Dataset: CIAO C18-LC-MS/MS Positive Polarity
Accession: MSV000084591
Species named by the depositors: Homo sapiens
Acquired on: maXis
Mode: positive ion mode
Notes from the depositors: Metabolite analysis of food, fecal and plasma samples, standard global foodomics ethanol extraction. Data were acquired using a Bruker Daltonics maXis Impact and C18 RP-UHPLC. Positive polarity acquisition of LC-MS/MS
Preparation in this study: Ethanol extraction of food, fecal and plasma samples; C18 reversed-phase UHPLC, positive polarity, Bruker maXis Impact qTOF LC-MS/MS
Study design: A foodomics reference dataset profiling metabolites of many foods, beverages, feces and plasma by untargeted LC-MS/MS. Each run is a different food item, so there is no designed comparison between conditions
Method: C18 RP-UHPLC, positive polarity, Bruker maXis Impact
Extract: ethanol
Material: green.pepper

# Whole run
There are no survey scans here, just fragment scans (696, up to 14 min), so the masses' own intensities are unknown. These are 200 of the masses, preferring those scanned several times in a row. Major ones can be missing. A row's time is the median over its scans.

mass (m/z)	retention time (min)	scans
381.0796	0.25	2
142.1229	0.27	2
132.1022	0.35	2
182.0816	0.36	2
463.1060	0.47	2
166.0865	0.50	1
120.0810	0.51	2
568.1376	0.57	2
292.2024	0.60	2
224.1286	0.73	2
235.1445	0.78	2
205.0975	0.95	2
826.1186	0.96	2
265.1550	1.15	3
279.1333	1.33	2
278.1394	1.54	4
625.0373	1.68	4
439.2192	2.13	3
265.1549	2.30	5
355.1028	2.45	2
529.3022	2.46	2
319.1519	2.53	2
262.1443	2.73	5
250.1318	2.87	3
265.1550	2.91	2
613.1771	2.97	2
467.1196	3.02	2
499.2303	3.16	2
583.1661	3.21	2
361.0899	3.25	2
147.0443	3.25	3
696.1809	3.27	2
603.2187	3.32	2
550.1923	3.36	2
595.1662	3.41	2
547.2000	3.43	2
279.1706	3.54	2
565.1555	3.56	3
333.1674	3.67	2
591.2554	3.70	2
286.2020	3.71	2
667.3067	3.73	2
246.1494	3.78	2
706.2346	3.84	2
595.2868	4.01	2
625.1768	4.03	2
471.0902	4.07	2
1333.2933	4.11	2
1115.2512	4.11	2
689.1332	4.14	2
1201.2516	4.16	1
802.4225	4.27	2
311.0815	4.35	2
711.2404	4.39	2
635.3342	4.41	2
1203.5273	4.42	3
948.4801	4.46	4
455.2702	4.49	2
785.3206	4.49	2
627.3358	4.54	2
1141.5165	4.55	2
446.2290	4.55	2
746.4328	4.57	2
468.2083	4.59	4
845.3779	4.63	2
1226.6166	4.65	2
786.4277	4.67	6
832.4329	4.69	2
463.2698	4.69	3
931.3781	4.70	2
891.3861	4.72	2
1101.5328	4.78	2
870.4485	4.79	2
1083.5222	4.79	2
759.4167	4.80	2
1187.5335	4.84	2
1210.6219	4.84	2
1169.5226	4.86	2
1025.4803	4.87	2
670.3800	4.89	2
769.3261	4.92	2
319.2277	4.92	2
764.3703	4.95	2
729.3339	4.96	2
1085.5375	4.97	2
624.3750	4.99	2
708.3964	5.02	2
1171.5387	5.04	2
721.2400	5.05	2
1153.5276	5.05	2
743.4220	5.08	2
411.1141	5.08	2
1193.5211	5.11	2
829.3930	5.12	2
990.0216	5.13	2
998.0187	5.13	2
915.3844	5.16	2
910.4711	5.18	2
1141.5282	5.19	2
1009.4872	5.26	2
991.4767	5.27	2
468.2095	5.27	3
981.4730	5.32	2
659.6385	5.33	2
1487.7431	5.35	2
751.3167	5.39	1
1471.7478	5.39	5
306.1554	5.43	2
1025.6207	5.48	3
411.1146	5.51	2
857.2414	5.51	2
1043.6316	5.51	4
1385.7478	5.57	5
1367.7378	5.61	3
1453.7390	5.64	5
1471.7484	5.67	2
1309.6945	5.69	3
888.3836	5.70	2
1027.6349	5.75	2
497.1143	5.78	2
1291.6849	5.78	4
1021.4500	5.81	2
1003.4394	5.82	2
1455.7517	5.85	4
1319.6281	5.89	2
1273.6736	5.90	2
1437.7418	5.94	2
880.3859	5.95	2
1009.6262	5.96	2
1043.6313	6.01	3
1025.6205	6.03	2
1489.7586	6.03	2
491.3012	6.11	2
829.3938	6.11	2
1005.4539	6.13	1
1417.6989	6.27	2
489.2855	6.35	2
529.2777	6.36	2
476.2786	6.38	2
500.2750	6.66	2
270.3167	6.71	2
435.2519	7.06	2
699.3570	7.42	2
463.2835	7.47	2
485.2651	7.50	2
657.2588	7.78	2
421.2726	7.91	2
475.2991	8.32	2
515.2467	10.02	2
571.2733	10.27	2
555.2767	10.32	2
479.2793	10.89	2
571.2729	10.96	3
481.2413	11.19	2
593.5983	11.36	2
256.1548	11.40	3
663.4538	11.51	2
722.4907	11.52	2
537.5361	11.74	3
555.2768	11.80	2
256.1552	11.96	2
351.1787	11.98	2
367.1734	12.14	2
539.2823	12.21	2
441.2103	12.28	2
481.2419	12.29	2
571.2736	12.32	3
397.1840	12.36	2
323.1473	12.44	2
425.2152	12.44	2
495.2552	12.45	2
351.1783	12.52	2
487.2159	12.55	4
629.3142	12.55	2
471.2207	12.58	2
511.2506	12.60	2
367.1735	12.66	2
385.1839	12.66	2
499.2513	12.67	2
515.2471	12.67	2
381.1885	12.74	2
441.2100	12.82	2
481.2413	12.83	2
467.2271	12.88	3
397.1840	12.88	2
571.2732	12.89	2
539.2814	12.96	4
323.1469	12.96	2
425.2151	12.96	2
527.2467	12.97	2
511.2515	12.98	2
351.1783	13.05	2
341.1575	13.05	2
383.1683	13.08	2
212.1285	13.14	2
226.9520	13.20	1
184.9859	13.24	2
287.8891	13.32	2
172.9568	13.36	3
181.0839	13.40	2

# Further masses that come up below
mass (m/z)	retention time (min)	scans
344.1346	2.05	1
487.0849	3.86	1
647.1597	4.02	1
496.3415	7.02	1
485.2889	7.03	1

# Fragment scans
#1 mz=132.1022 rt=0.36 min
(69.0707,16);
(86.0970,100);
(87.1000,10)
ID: [M+H]+ of C6H13NO2; a weak lead is Leucine, CC(C)CC(N)C(=O)O or something close to it. Confidence 0.62. Class: Carboxylic acids and derivatives.
Peak assignments: 86.0970 C5H12N+ loss of CH2O2; 69.0707 C5H9+ loss of CH5NO2

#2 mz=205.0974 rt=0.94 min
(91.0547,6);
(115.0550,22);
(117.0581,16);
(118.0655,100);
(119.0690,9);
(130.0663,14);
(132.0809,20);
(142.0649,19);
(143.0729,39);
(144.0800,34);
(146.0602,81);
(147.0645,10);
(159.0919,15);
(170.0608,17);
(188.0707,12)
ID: Putatively Tryptophan (C11H12N2O2, [M+H]+): NC(Cc1c[nH]c2ccccc12)C(=O)O.
Peak assignments: 188.0707 C11H10NO2+ loss of NH3; 170.0608 C11H8NO+ loss of H2O + NH3; 159.0919 C10H11N2+ tryptophan immonium; 146.0602 C9H8NO+ loss of C2H5NO; 143.0729 C10H9N+•; 142.0649 C10H8N+ loss of CH5NO2; 132.0809 C9H10N+ loss of C2H3NO2; 130.0663 C9H8N+ indolylmethyl (quinolinium); 118.0655 C8H8N+ loss of C3H5NO2; 117.0581 C8H7N+•; 115.0550 C9H7+ loss of C2H6N2O2; 91.0547 C7H7+

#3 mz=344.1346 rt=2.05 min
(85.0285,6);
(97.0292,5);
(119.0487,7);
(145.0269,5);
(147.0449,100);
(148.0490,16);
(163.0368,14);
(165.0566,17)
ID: [M+NH4]+ of C15H18O8; a weak lead is Coumaroyl Hexoside, O=C(C=Cc1ccc(O)cc1)OC1OC(CO)C(O)C(O)C1O or something close to it. Confidence 0.56. Class: Cinnamic acids and derivatives.
Peak assignments: 147.0449 C9H7O2+; 119.0487 C8H7O+; 97.0292 C5H5O2+; 85.0285 C4H5O2+

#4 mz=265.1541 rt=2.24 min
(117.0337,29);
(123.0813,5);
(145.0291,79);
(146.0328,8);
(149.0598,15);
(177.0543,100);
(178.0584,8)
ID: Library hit: Feruloylputrescine; C14H20N2O3; [M+H]+; COc1cc(C=CC(=O)NCCCCN)ccc1O. (Phenylpropanoids and polyketides > Cinnamic acids and derivatives).
Peak assignments: 177.0543 C10H9O3+ feruloyl acylium; 149.0598 C9H9O2+; 145.0291 C9H5O2+; 117.0337 C8H5O+

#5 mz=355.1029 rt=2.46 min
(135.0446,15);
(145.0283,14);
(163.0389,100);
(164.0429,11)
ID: Neutral formula C16H18O9 ([M+H]+); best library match Chlorogenic Acid, SMILES O=C(C=Cc1ccc(O)c(O)c1)OC1CC(O)(C(=O)O)CC(O)C1O. Alternative with the same formula: Cryptochlorogenic acid (O=C(C=Cc1ccc(O)c(O)c1)OC1C(O)CC(O)(C(=O)O)CC1O).
Peak assignments: 163.0389 C9H7O3+; 145.0283 C9H5O2+; 135.0446 C8H7O2+

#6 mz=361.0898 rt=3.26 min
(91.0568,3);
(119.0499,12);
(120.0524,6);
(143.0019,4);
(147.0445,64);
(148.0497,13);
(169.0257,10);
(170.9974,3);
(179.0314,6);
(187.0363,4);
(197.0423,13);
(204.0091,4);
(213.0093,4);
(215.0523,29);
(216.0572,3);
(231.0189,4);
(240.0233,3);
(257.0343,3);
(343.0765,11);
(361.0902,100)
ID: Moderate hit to 1,3,4-trihydroxy-5-[(E)-3-(4-hydroxyphenyl)prop-2-enoyl]oxycyclohexane-1-carboxylic acid, O=C(C=Cc1ccc(O)cc1)OC1CC(O)(C(=O)O)CC(O)C1O; C16H18O8 as [M+Na]+. The formula is firmer than the structure.
Peak assignments: 361.0902 C16H18NaO8+ (precursor); 215.0523 C7H12NaO6+; 197.0423 C7H10NaO5+; 187.0363 C9H8NaO3+; 179.0314 C7H8NaO4+; 169.0257 C9H6NaO2+; 147.0445 C9H7O2+; 119.0499 C8H7O+

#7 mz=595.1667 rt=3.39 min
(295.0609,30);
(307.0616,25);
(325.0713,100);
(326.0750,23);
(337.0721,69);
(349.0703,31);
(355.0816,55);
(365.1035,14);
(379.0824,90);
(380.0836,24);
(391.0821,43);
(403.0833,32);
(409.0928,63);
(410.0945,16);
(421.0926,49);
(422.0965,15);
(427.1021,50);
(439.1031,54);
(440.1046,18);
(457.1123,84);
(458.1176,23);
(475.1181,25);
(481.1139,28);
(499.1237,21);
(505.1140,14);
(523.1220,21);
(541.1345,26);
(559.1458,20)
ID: Neutral formula C27H30O15 ([M+H]+); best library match Vicenin 2, SMILES O=c1cc(-c2ccc(O)cc2)oc2c(C3OC(CO)C(O)C(O)C3O)c(O)c(C3OC(CO)C(O)C(O)C3O)c(O)c12. Could also be 5,7-dihydroxy-3-(4-hydroxyphenyl)-6,8-bis[3,4,5-trihydroxy-6-(hydroxymethyl)oxan-2-yl]chromen-4-one (O=c1c(-c2ccc(O)cc2)coc2c(C3OC(CO)C(O)C(O)C3O)c(O)c(C3OC(CO)C(O)C(O)C3O)c(O)c12). Belongs to Flavonoids.
Peak assignments: 559.1458 C27H27O13+ loss of 2 H2O; 541.1345 C27H25O12+ loss of 3 H2O; 499.1237 C25H23O11+; 481.1139 C25H21O10+; 457.1123 C23H21O10+; 427.1021 C22H19O9+; 365.1035 C21H17O6+; 355.0816 C19H15O7+; 337.0721 C19H13O6+; 325.0713 C18H13O6+; 307.0616 C18H11O5+; 295.0609 C17H11O5+

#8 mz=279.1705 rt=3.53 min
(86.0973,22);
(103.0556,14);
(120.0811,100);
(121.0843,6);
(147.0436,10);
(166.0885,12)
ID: [M+H]+ of C15H22N2O3; a weak lead is H-Phe-Leu-OH, CC(C)CC(NC(=O)C(N)Cc1ccccc1)C(=O)O or something close to it. Confidence 0.54. Class: Carboxylic acids and derivatives.
Peak assignments: 147.0436 C9H7O2+; 120.0811 C8H10N+; 86.0973 C5H12N+

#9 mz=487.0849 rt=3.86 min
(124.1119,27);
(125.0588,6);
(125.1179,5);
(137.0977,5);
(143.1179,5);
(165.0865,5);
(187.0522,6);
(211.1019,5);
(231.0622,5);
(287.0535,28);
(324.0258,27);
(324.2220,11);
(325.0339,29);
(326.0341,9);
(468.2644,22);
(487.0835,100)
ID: [M+Na]+ of C21H20O12; a weak lead is Hyperoside, O=c1c(OC2OC(CO)C(O)C(O)C2O)c(-c2ccc(O)c(O)c2)oc2cc(O)cc(O)c12 or something close to it.

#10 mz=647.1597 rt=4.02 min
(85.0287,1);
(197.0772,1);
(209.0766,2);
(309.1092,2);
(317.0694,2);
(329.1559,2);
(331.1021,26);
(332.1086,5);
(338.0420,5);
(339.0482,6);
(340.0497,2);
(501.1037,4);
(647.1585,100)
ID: [M+Na]+ of C28H32O16; probably isorhamnetin-3-O-rutinoside, COc1cc(-c2oc3cc(O)cc(O)c3c(=O)c2OC2OC(COC3OC(C)C(O)C(O)C3O)C(O)C(O)C2O)ccc1O or a near isomer. Confidence 0.84. Class: Flavonoids.
Peak assignments: 647.1585 C28H32NaO16+ (precursor); 339.0482 C16H12NaO7+; 338.0420 C18H10O7+•; 309.1092 C17H18NaO4+; 85.0287 C4H5O2+

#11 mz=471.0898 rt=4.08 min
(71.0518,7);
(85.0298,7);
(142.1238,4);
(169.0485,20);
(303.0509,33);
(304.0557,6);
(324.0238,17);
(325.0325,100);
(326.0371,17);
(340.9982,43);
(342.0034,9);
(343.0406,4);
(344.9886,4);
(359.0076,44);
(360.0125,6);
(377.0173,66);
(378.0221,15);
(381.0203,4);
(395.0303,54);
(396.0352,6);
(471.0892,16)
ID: [M+Na]+ of C21H20O11; probably quercitrin, CC1OC(Oc2c(-c3ccc(O)c(O)c3)oc3cc(O)cc(O)c3c2=O)C(O)C(O)C1O or a near isomer.

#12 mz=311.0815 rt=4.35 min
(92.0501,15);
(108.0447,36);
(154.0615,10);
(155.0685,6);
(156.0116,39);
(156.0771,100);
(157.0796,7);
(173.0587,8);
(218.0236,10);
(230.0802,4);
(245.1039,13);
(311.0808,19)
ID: Likely Sulfadimethoxine, COc1cc(NS(=O)(=O)c2ccc(N)cc2)nc(OC)n1 (C12H14N4O4S, [M+H]+). Confidence 0.79. Class: Benzene and substituted derivatives.
Peak assignments: 311.0808 C12H15N4O4S+ (precursor); 245.1039 C12H13N4O2+ loss of H2O2S; 218.0236 C6H8N3O4S+ loss of C6H7N; 156.0771 C6H10N3O2+; 156.0116 C6H6NO2S+; 154.0615 C6H8N3O2+; 108.0447 C6H6NO+; 92.0501 C6H6N+
Ranked candidates for C12H14N4O4S [M+H]+: 79% Sulfadimethoxine, COc1cc(NS(=O)(=O)c2ccc(N)cc2)nc(OC)n1; 9% sulphamoprine, COc1cc(OC)nc(NS(=O)(=O)c2ccc(N)cc2)n1; 5% Sulfadoxine, COc1ncnc(NS(=O)(=O)c2ccc(N)cc2)c1OC; 7% something else

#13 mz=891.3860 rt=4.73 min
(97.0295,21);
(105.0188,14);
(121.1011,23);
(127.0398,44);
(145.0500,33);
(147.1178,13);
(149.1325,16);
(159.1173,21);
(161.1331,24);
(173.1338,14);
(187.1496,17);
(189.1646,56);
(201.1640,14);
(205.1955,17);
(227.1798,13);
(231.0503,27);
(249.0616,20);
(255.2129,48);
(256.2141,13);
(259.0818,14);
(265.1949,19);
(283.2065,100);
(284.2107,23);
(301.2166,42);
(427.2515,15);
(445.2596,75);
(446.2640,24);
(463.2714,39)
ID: [M+H]+ of C41H62O21; a weak lead is C=C1CC23CCC4C(C)(C(=O)OC5OC(COC(=O)CC(=O)O)C(O)C(O)C5O)CCCC4(C)C2CCC1(OC1OC(CO)C(O)C(O)C1OC1OC(CO)C(O)C(O)C1O)C3 or something close to it. Confidence 0.52. Class: Prenol lipids.
Peak assignments: 463.2714 C26H39O7+; 445.2596 C26H37O6+; 301.2166 C20H29O2+; 283.2065 C20H27O+; 265.1949 C20H25+; 259.0818 C11H15O7+; 249.0616 C9H13O8+; 231.0503 C9H11O7+; 227.1798 C17H23+; 205.1955 C15H25+; 201.1640 C15H21+; 189.1646 C14H21+; 173.1338 C13H17+; 161.1331 C12H17+; 159.1173 C12H15+; 149.1325 C11H17+; 147.1178 C11H15+; 145.0500 C6H9O4+; 127.0398 C6H7O3+; 121.1011 C9H13+; 105.0188 C3H5O4+; 97.0295 C5H5O2+
Ranked candidates for C41H62O21 [M+H]+: 18% C=C1CC23CCC4C(C)(C(=O)OC5OC(COC(=O)CC(=O)O)C(O)C(O)C5O)CCCC4(C)C2CCC1(OC1OC(CO)C(O)C(O)C1OC1OC(CO)C(O)C(O)C1O)C3; 8% C=C1CC23CCC4C(C)(C(=O)OC5OC(CO)C(O)C(O)C5O)CCCC4(C)C2CCC1(OC1OC(CO)C(O)C(O)C1OC1OC(COC(=O)CC(=O)O)C(O)C(O)C1O)C3; 74% something else

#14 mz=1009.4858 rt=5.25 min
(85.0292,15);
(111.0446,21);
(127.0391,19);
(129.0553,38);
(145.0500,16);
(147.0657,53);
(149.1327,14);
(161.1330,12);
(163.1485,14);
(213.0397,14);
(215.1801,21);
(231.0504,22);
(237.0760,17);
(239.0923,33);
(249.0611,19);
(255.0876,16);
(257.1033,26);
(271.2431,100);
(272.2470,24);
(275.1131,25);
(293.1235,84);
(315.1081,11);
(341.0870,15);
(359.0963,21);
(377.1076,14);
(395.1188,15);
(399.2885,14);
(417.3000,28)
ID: [M+H]+ of C47H76O23; probably Nicotianoside IV, C=CC(C)(CCC=C(C)CCC=C(C)CCC=C(C)COC1OC(CO)C(OC2OC(C)C(O)C(O)C2O)C(O)C1O)OC1OC(COC(=O)CC(=O)O)C(OC2OC(C)C(O)C(O)C2O)C(O)C1O or a near isomer. Confidence 0.89. Class: Prenol lipids.
Peak assignments: 417.3000 C26H41O4+; 395.1188 C15H23O12+; 377.1076 C15H21O11+; 341.0870 C15H17O9+; 315.1081 C14H19O8+; 293.1235 C12H21O8+; 275.1131 C12H19O7+; 271.2431 C20H31+; 257.1033 C12H17O6+; 255.0876 C12H15O6+; 249.0611 C9H13O8+; 239.0923 C12H15O5+; 237.0760 C12H13O5+; 231.0504 C9H11O7+; 215.1801 C16H23+; 213.0397 C9H9O6+; 163.1485 C12H19+; 161.1330 C12H17+; 149.1327 C11H17+; 147.0657 C6H11O4+; 145.0500 C6H9O4+; 129.0553 C6H9O3+; 127.0391 C6H7O3+; 111.0446 C6H7O2+; 85.0292 C4H5O2+
Ranked candidates for C47H76O23 [M+H]+: 33% Nicotianoside IV, C=CC(C)(CCC=C(C)CCC=C(C)CCC=C(C)COC1OC(CO)C(OC2OC(C)C(O)C(O)C2O)C(O)C1O)OC1OC(COC(=O)CC(=O)O)C(OC2OC(C)C(O)C(O)C2O)C(O)C1O; 12% C=CC(C)(CCC=C(C)CCC=C(C)CCC=C(C)COC1OC(COC(=O)CC(=O)O)C(OC2OC(C)C(O)C(O)C2O)C(O)C1O)OC1OC(CO)C(OC2OC(C)C(O)C(O)C2O)C(O)C1O; 55% something else

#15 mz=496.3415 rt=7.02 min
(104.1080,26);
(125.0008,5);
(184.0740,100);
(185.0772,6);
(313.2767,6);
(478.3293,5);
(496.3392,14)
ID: LPC 16:0, C24H50NO7P, [M+H]+; lysophosphatidylcholine by its class-specific fragments. Branching and the place of the chain on the backbone are not determined.
Peak assignments: 496.3392 C24H51NO7P+ (precursor); 478.3293 C24H49NO6P+ loss of H2O; 184.0740 C5H15NO4P+; 125.0008 C2H6O4P+; 104.1080 C5H14NO+

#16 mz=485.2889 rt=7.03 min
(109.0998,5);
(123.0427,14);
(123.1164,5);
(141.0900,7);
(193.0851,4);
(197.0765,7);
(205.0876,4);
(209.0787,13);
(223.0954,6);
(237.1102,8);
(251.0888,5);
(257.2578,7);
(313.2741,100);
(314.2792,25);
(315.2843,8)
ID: Probably LPG 16:0, C22H45O9P, as [M+H]+. Confidence 0.74.
Peak assignments: 313.2741 C19H37O3+; 123.1164 C9H15+

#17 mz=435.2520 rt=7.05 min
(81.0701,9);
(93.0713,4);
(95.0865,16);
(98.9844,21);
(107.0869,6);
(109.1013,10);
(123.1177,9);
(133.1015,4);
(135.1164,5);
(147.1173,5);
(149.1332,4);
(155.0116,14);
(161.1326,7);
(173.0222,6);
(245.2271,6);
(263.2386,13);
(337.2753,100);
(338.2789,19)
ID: Tentatively the lipid LPA 18:2 (C21H39O7P, [M+H]+). Confidence 0.57.
Peak assignments: 337.2753 C21H37O3+ loss of H3PO4; 263.2386 C18H31O+; 245.2271 C18H29+; 173.0222 C3H10O6P+; 161.1326 C12H17+; 155.0116 C3H8O5P+; 149.1332 C11H17+; 147.1173 C11H15+; 135.1164 C10H15+; 133.1015 C10H13+; 123.1177 C9H15+; 109.1013 C8H13+; 98.9844 H4O4P+; 95.0865 C7H11+; 81.0701 C6H9+

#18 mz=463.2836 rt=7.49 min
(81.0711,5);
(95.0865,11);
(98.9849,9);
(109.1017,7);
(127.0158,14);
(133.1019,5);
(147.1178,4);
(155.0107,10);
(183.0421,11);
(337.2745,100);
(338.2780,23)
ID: [M+H]+ of C23H43O7P; a weak lead is CCCCCC=CCC=CCCCCCCCC(=O)OCC(O)COP(=O)(O)OCC or something close to it. Confidence 0.53. Class: Glycerophospholipids.
Peak assignments: 337.2745 C21H37O3+; 183.0421 C5H12O5P+; 155.0107 C3H8O5P+; 147.1178 C11H15+; 133.1019 C10H13+; 127.0158 C2H8O4P+; 109.1017 C8H13+; 98.9849 H4O4P+; 95.0865 C7H11+
Ranked candidates for C23H43O7P [M+H]+: 41% CCCCCC=CCC=CCCCCCCCC(=O)OCC(O)COP(=O)(O)OCC; 5% CCCCCC=CCC=CCCCCCCCC(=O)OC(CO)COP(=O)(O)OCC (in silico); 54% something else

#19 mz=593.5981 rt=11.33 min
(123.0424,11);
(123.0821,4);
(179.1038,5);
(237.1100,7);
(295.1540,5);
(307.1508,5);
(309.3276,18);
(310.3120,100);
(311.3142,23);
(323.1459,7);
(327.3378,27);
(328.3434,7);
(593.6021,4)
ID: [M+H]+ of C38H76N2O2; a weak lead is CCCCCCCCCCCCCCCCCC(=O)NCCNC(=O)CCCCCCCCCCCCCCCCC or something close to it. This scan alone may not settle the call. Confidence 0.63.
Peak assignments: 593.6021 C38H77N2O2+ (precursor); 327.3378 C20H43N2O+; 310.3120 C20H40NO+; 309.3276 C20H41N2+

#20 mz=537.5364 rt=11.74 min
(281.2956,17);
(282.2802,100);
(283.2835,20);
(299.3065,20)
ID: [M+H]+ of C34H68N2O2; a weak lead is N-[2-(hexadecanoylamino)ethyl]hexadecanamide, CCCCCCCCCCCCCCCC(=O)NCCNC(=O)CCCCCCCCCCCCCCC or something close to it. Confidence 0.68.
Peak assignments: 299.3065 C18H39N2O+; 282.2802 C18H36NO+; 281.2956 C18H37N2+

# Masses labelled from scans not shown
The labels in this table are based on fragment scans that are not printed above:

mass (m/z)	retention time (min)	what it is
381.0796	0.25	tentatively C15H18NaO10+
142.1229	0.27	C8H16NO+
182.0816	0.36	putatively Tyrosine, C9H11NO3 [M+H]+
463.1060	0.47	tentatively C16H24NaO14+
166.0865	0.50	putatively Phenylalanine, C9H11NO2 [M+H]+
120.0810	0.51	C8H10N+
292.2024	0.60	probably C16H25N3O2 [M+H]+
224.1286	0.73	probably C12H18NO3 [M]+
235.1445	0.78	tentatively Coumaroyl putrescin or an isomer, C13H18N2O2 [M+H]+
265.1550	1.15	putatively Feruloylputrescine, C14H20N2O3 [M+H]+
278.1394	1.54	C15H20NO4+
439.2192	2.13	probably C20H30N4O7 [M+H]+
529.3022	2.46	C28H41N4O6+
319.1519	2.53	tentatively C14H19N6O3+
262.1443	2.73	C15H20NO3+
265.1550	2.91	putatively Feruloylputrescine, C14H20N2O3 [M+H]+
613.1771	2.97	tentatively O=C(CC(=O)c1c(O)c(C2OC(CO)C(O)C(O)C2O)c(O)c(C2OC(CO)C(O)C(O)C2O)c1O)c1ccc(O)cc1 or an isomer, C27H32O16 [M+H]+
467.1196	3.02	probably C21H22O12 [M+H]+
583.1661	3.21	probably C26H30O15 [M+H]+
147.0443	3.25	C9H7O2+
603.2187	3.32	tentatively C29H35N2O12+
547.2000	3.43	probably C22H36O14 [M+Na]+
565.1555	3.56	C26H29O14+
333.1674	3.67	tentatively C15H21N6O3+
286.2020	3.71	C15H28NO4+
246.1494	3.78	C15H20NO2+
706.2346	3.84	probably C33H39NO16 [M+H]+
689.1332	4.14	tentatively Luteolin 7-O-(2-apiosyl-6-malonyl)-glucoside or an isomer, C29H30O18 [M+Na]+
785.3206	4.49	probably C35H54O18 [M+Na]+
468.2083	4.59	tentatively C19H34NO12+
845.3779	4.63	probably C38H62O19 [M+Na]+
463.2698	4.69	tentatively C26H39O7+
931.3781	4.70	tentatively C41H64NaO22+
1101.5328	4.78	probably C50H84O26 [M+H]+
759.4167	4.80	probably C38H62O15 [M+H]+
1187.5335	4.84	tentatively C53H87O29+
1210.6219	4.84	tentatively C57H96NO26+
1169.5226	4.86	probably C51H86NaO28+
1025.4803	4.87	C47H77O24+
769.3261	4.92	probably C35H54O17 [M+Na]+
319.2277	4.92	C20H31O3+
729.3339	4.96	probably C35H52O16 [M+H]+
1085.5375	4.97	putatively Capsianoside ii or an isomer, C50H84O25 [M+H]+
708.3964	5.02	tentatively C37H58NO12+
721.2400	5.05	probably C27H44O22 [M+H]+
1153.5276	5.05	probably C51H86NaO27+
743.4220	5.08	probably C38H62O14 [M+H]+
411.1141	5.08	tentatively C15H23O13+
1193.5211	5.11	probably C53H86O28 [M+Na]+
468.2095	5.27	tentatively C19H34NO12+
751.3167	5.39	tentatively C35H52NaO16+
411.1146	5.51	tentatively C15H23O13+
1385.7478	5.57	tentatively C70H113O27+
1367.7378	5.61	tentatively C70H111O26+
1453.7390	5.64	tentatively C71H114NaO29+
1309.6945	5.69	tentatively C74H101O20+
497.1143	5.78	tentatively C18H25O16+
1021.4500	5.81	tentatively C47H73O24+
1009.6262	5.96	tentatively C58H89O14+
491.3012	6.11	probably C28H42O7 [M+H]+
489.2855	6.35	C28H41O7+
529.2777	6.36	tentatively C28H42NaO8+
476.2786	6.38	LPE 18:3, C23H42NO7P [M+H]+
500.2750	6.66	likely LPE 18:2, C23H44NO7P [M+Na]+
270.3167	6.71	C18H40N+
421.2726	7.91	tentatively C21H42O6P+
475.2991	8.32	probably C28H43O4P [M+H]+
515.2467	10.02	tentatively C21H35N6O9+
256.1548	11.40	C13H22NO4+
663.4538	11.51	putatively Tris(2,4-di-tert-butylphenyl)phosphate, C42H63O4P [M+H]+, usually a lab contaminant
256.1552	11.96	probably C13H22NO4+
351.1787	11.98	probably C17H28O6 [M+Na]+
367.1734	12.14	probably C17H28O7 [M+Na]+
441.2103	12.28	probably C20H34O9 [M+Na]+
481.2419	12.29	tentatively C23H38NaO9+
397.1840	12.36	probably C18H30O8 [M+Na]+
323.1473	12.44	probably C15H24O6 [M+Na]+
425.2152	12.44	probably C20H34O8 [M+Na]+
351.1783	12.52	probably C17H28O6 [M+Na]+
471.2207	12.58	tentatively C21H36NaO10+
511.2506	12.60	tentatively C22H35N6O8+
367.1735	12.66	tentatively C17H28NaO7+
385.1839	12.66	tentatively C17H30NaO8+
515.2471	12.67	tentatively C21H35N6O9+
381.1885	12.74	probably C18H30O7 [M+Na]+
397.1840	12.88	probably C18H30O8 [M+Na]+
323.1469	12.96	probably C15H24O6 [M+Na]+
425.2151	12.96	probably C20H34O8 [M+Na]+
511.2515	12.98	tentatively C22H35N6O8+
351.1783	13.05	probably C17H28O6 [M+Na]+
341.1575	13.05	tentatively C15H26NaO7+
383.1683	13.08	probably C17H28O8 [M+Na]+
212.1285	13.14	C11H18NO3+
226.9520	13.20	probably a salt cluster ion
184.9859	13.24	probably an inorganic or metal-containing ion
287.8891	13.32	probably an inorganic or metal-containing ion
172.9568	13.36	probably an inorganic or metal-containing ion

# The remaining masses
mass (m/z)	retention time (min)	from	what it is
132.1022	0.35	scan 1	tentatively Leucine or an isomer, C6H13NO2 [M+H]+
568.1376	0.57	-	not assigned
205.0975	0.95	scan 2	putatively Tryptophan, C11H12N2O2 [M+H]+
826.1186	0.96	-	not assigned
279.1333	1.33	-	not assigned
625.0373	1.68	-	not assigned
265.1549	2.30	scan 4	putatively Feruloylputrescine, C14H20N2O3 [M+H]+
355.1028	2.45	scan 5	putatively Chlorogenic Acid or an isomer, C16H18O9 [M+H]+
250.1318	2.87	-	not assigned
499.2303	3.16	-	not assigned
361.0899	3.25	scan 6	tentatively 1,3,4-trihydroxy-5-[(E)-3-(4-hydroxyphenyl)prop-2-enoyl]oxycyclohexane-1-carboxylic acid or an isomer, C16H18O8 [M+Na]+
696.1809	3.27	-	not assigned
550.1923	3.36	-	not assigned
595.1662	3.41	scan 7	putatively Vicenin 2 or an isomer, C27H30O15 [M+H]+
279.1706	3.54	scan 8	tentatively H-Phe-Leu-OH or an isomer, C15H22N2O3 [M+H]+
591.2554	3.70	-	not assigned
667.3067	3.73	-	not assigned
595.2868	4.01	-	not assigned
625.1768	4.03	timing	probably [M+H]+ of the molecule that gives 647.1597 (likely isorhamnetin-3-O-rutinoside or an isomer)
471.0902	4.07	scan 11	likely quercitrin or an isomer, C21H20O11 [M+Na]+
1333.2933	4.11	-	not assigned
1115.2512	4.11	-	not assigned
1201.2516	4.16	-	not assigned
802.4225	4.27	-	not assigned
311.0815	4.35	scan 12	likely Sulfadimethoxine, C12H14N4O4S [M+H]+, often an added standard
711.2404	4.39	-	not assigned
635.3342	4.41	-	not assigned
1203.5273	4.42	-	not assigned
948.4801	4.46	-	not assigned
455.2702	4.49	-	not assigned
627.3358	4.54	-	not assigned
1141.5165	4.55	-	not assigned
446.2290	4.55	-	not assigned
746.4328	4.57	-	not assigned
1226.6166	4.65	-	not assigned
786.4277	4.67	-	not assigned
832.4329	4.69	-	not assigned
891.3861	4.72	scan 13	tentatively C=C1CC23CCC4C(C)(C(=O)OC5OC(COC(=O)CC(=O)O)C(O)C(O)C5O)CCCC4(C)C2CCC1(OC1OC(CO)C(O)C(O)C1OC1OC(CO)C(O)C(O)C1O)C3 or an isomer, C41H62O21 [M+H]+
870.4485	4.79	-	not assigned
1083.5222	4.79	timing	probably [M+H-H2O]+ of the molecule that gives 1101.5328 (C50H84O26)
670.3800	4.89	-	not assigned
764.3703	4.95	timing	probably [M+NH4]+ of the molecule that gives 769.3261 (C35H54O17)
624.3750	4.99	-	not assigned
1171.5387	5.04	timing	probably [M+H]+ of the molecule that gives 1193.5211 (C53H86O28)
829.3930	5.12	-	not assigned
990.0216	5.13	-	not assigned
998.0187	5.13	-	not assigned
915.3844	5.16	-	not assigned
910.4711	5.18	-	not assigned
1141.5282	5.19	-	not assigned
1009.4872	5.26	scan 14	likely Nicotianoside IV or an isomer, C47H76O23 [M+H]+
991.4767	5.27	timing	probably [M+H-H2O]+ of the molecule that gives 1009.4872 (likely Nicotianoside IV or an isomer)
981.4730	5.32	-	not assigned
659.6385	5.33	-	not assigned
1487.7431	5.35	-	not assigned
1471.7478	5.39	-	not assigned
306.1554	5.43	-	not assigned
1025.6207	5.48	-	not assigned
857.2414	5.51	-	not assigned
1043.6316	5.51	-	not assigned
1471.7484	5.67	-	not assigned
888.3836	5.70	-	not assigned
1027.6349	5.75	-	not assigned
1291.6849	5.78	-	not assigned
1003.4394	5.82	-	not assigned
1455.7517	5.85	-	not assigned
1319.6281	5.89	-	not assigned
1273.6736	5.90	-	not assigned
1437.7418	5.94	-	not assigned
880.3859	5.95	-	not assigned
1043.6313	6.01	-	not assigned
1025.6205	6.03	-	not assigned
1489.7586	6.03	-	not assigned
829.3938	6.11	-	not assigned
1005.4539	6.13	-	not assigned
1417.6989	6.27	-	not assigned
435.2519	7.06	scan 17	tentatively LPA 18:2, C21H39O7P [M+H]+
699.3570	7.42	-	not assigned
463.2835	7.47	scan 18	tentatively CCCCCC=CCC=CCCCCCCCC(=O)OCC(O)COP(=O)(O)OCC or an isomer, C23H43O7P [M+H]+
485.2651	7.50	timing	probably [M+Na]+ of the molecule that gives 463.2835 (tentatively CCCCCC=CCC=CCCCCCCCC(=O)OCC(O)COP(=O)(O)OCC or an isomer)
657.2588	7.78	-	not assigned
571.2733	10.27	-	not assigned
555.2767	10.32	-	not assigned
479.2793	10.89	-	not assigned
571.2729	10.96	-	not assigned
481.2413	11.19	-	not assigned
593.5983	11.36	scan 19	tentatively CCCCCCCCCCCCCCCCCC(=O)NCCNC(=O)CCCCCCCCCCCCCCCCC or an isomer, C38H76N2O2 [M+H]+, usually a lab contaminant
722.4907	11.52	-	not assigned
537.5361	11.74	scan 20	tentatively N-[2-(hexadecanoylamino)ethyl]hexadecanamide or an isomer, C34H68N2O2 [M+H]+, usually a lab contaminant
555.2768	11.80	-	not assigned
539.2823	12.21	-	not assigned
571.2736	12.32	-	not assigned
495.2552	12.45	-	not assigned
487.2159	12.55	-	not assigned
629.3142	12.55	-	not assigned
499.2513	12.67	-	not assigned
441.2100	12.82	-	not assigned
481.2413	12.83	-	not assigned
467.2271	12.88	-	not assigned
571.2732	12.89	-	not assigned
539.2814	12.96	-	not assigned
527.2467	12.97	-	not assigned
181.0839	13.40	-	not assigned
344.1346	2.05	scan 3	tentatively Coumaroyl Hexoside or an isomer, C15H18O8 [M+NH4]+
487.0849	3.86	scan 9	tentatively Hyperoside or an isomer, C21H20O12 [M+Na]+
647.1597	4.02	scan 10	likely isorhamnetin-3-O-rutinoside or an isomer, C28H32O16 [M+Na]+
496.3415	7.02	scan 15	LPC 16:0, C24H50NO7P [M+H]+
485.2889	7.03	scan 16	likely LPG 16:0, C22H45O9P [M+H]+

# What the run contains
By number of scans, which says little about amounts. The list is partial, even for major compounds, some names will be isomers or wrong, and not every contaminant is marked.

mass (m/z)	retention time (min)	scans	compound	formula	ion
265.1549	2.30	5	putatively Feruloylputrescine	C14H20N2O3	[M+H]+
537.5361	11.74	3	tentatively N-[2-(hexadecanoylamino)ethyl]hexadecanamide or an isomer, usually a lab contaminant	C34H68N2O2	[M+H]+
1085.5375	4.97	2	putatively Capsianoside ii or an isomer	C50H84O25	[M+H]+
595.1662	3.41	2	putatively Vicenin 2 or an isomer	C27H30O15	[M+H]+
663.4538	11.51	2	putatively Tris(2,4-di-tert-butylphenyl)phosphate, usually a lab contaminant	C42H63O4P	[M+H]+
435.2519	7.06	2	tentatively LPA 18:2	C21H39O7P	[M+H]+
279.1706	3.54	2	tentatively H-Phe-Leu-OH or an isomer	C15H22N2O3	[M+H]+
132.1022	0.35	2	tentatively Leucine or an isomer	C6H13NO2	[M+H]+
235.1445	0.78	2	tentatively Coumaroyl putrescin or an isomer	C13H18N2O2	[M+H]+
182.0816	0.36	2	putatively Tyrosine	C9H11NO3	[M+H]+
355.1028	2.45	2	putatively Chlorogenic Acid or an isomer	C16H18O9	[M+H]+
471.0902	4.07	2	likely quercitrin or an isomer	C21H20O11	[M+Na]+
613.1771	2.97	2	tentatively O=C(CC(=O)c1c(O)c(C2OC(CO)C(O)C(O)C2O)c(O)c(C2OC(CO)C(O)C(O)C2O)c1O)c1ccc(O)cc1 or an isomer	C27H32O16	[M+H]+
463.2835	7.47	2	tentatively CCCCCC=CCC=CCCCCCCCC(=O)OCC(O)COP(=O)(O)OCC or an isomer	C23H43O7P	[M+H]+
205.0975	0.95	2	putatively Tryptophan	C11H12N2O2	[M+H]+
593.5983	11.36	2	tentatively CCCCCCCCCCCCCCCCCC(=O)NCCNC(=O)CCCCCCCCCCCCCCCCC or an isomer, usually a lab contaminant	C38H76N2O2	[M+H]+
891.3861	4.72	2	tentatively C=C1CC23CCC4C(C)(C(=O)OC5OC(COC(=O)CC(=O)O)C(O)C(O)C5O)CCCC4(C)C2CCC1(OC1OC(CO)C(O)C(O)C1OC1OC(CO)C(O)C(O)C1O)C3 or an isomer	C41H62O21	[M+H]+
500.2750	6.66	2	likely LPE 18:2	C23H44NO7P	[M+Na]+
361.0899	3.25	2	tentatively 1,3,4-trihydroxy-5-[(E)-3-(4-hydroxyphenyl)prop-2-enoyl]oxycyclohexane-1-carboxylic acid or an isomer	C16H18O8	[M+Na]+
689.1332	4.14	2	tentatively Luteolin 7-O-(2-apiosyl-6-malonyl)-glucoside or an isomer	C29H30O18	[M+Na]+
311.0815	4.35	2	likely Sulfadimethoxine, often an added standard	C12H14N4O4S	[M+H]+
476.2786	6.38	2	LPE 18:3	C23H42NO7P	[M+H]+
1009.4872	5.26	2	likely Nicotianoside IV or an isomer	C47H76O23	[M+H]+
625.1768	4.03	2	likely isorhamnetin-3-O-rutinoside or an isomer	C28H32O16	probably [M+H]+
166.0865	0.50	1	putatively Phenylalanine	C9H11NO2	[M+H]+
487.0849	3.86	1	tentatively Hyperoside or an isomer	C21H20O12	[M+Na]+
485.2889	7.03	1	likely LPG 16:0	C22H45O9P	[M+H]+
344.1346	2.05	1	tentatively Coumaroyl Hexoside or an isomer	C15H18O8	[M+NH4]+
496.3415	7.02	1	LPC 16:0	C24H50NO7P	[M+H]+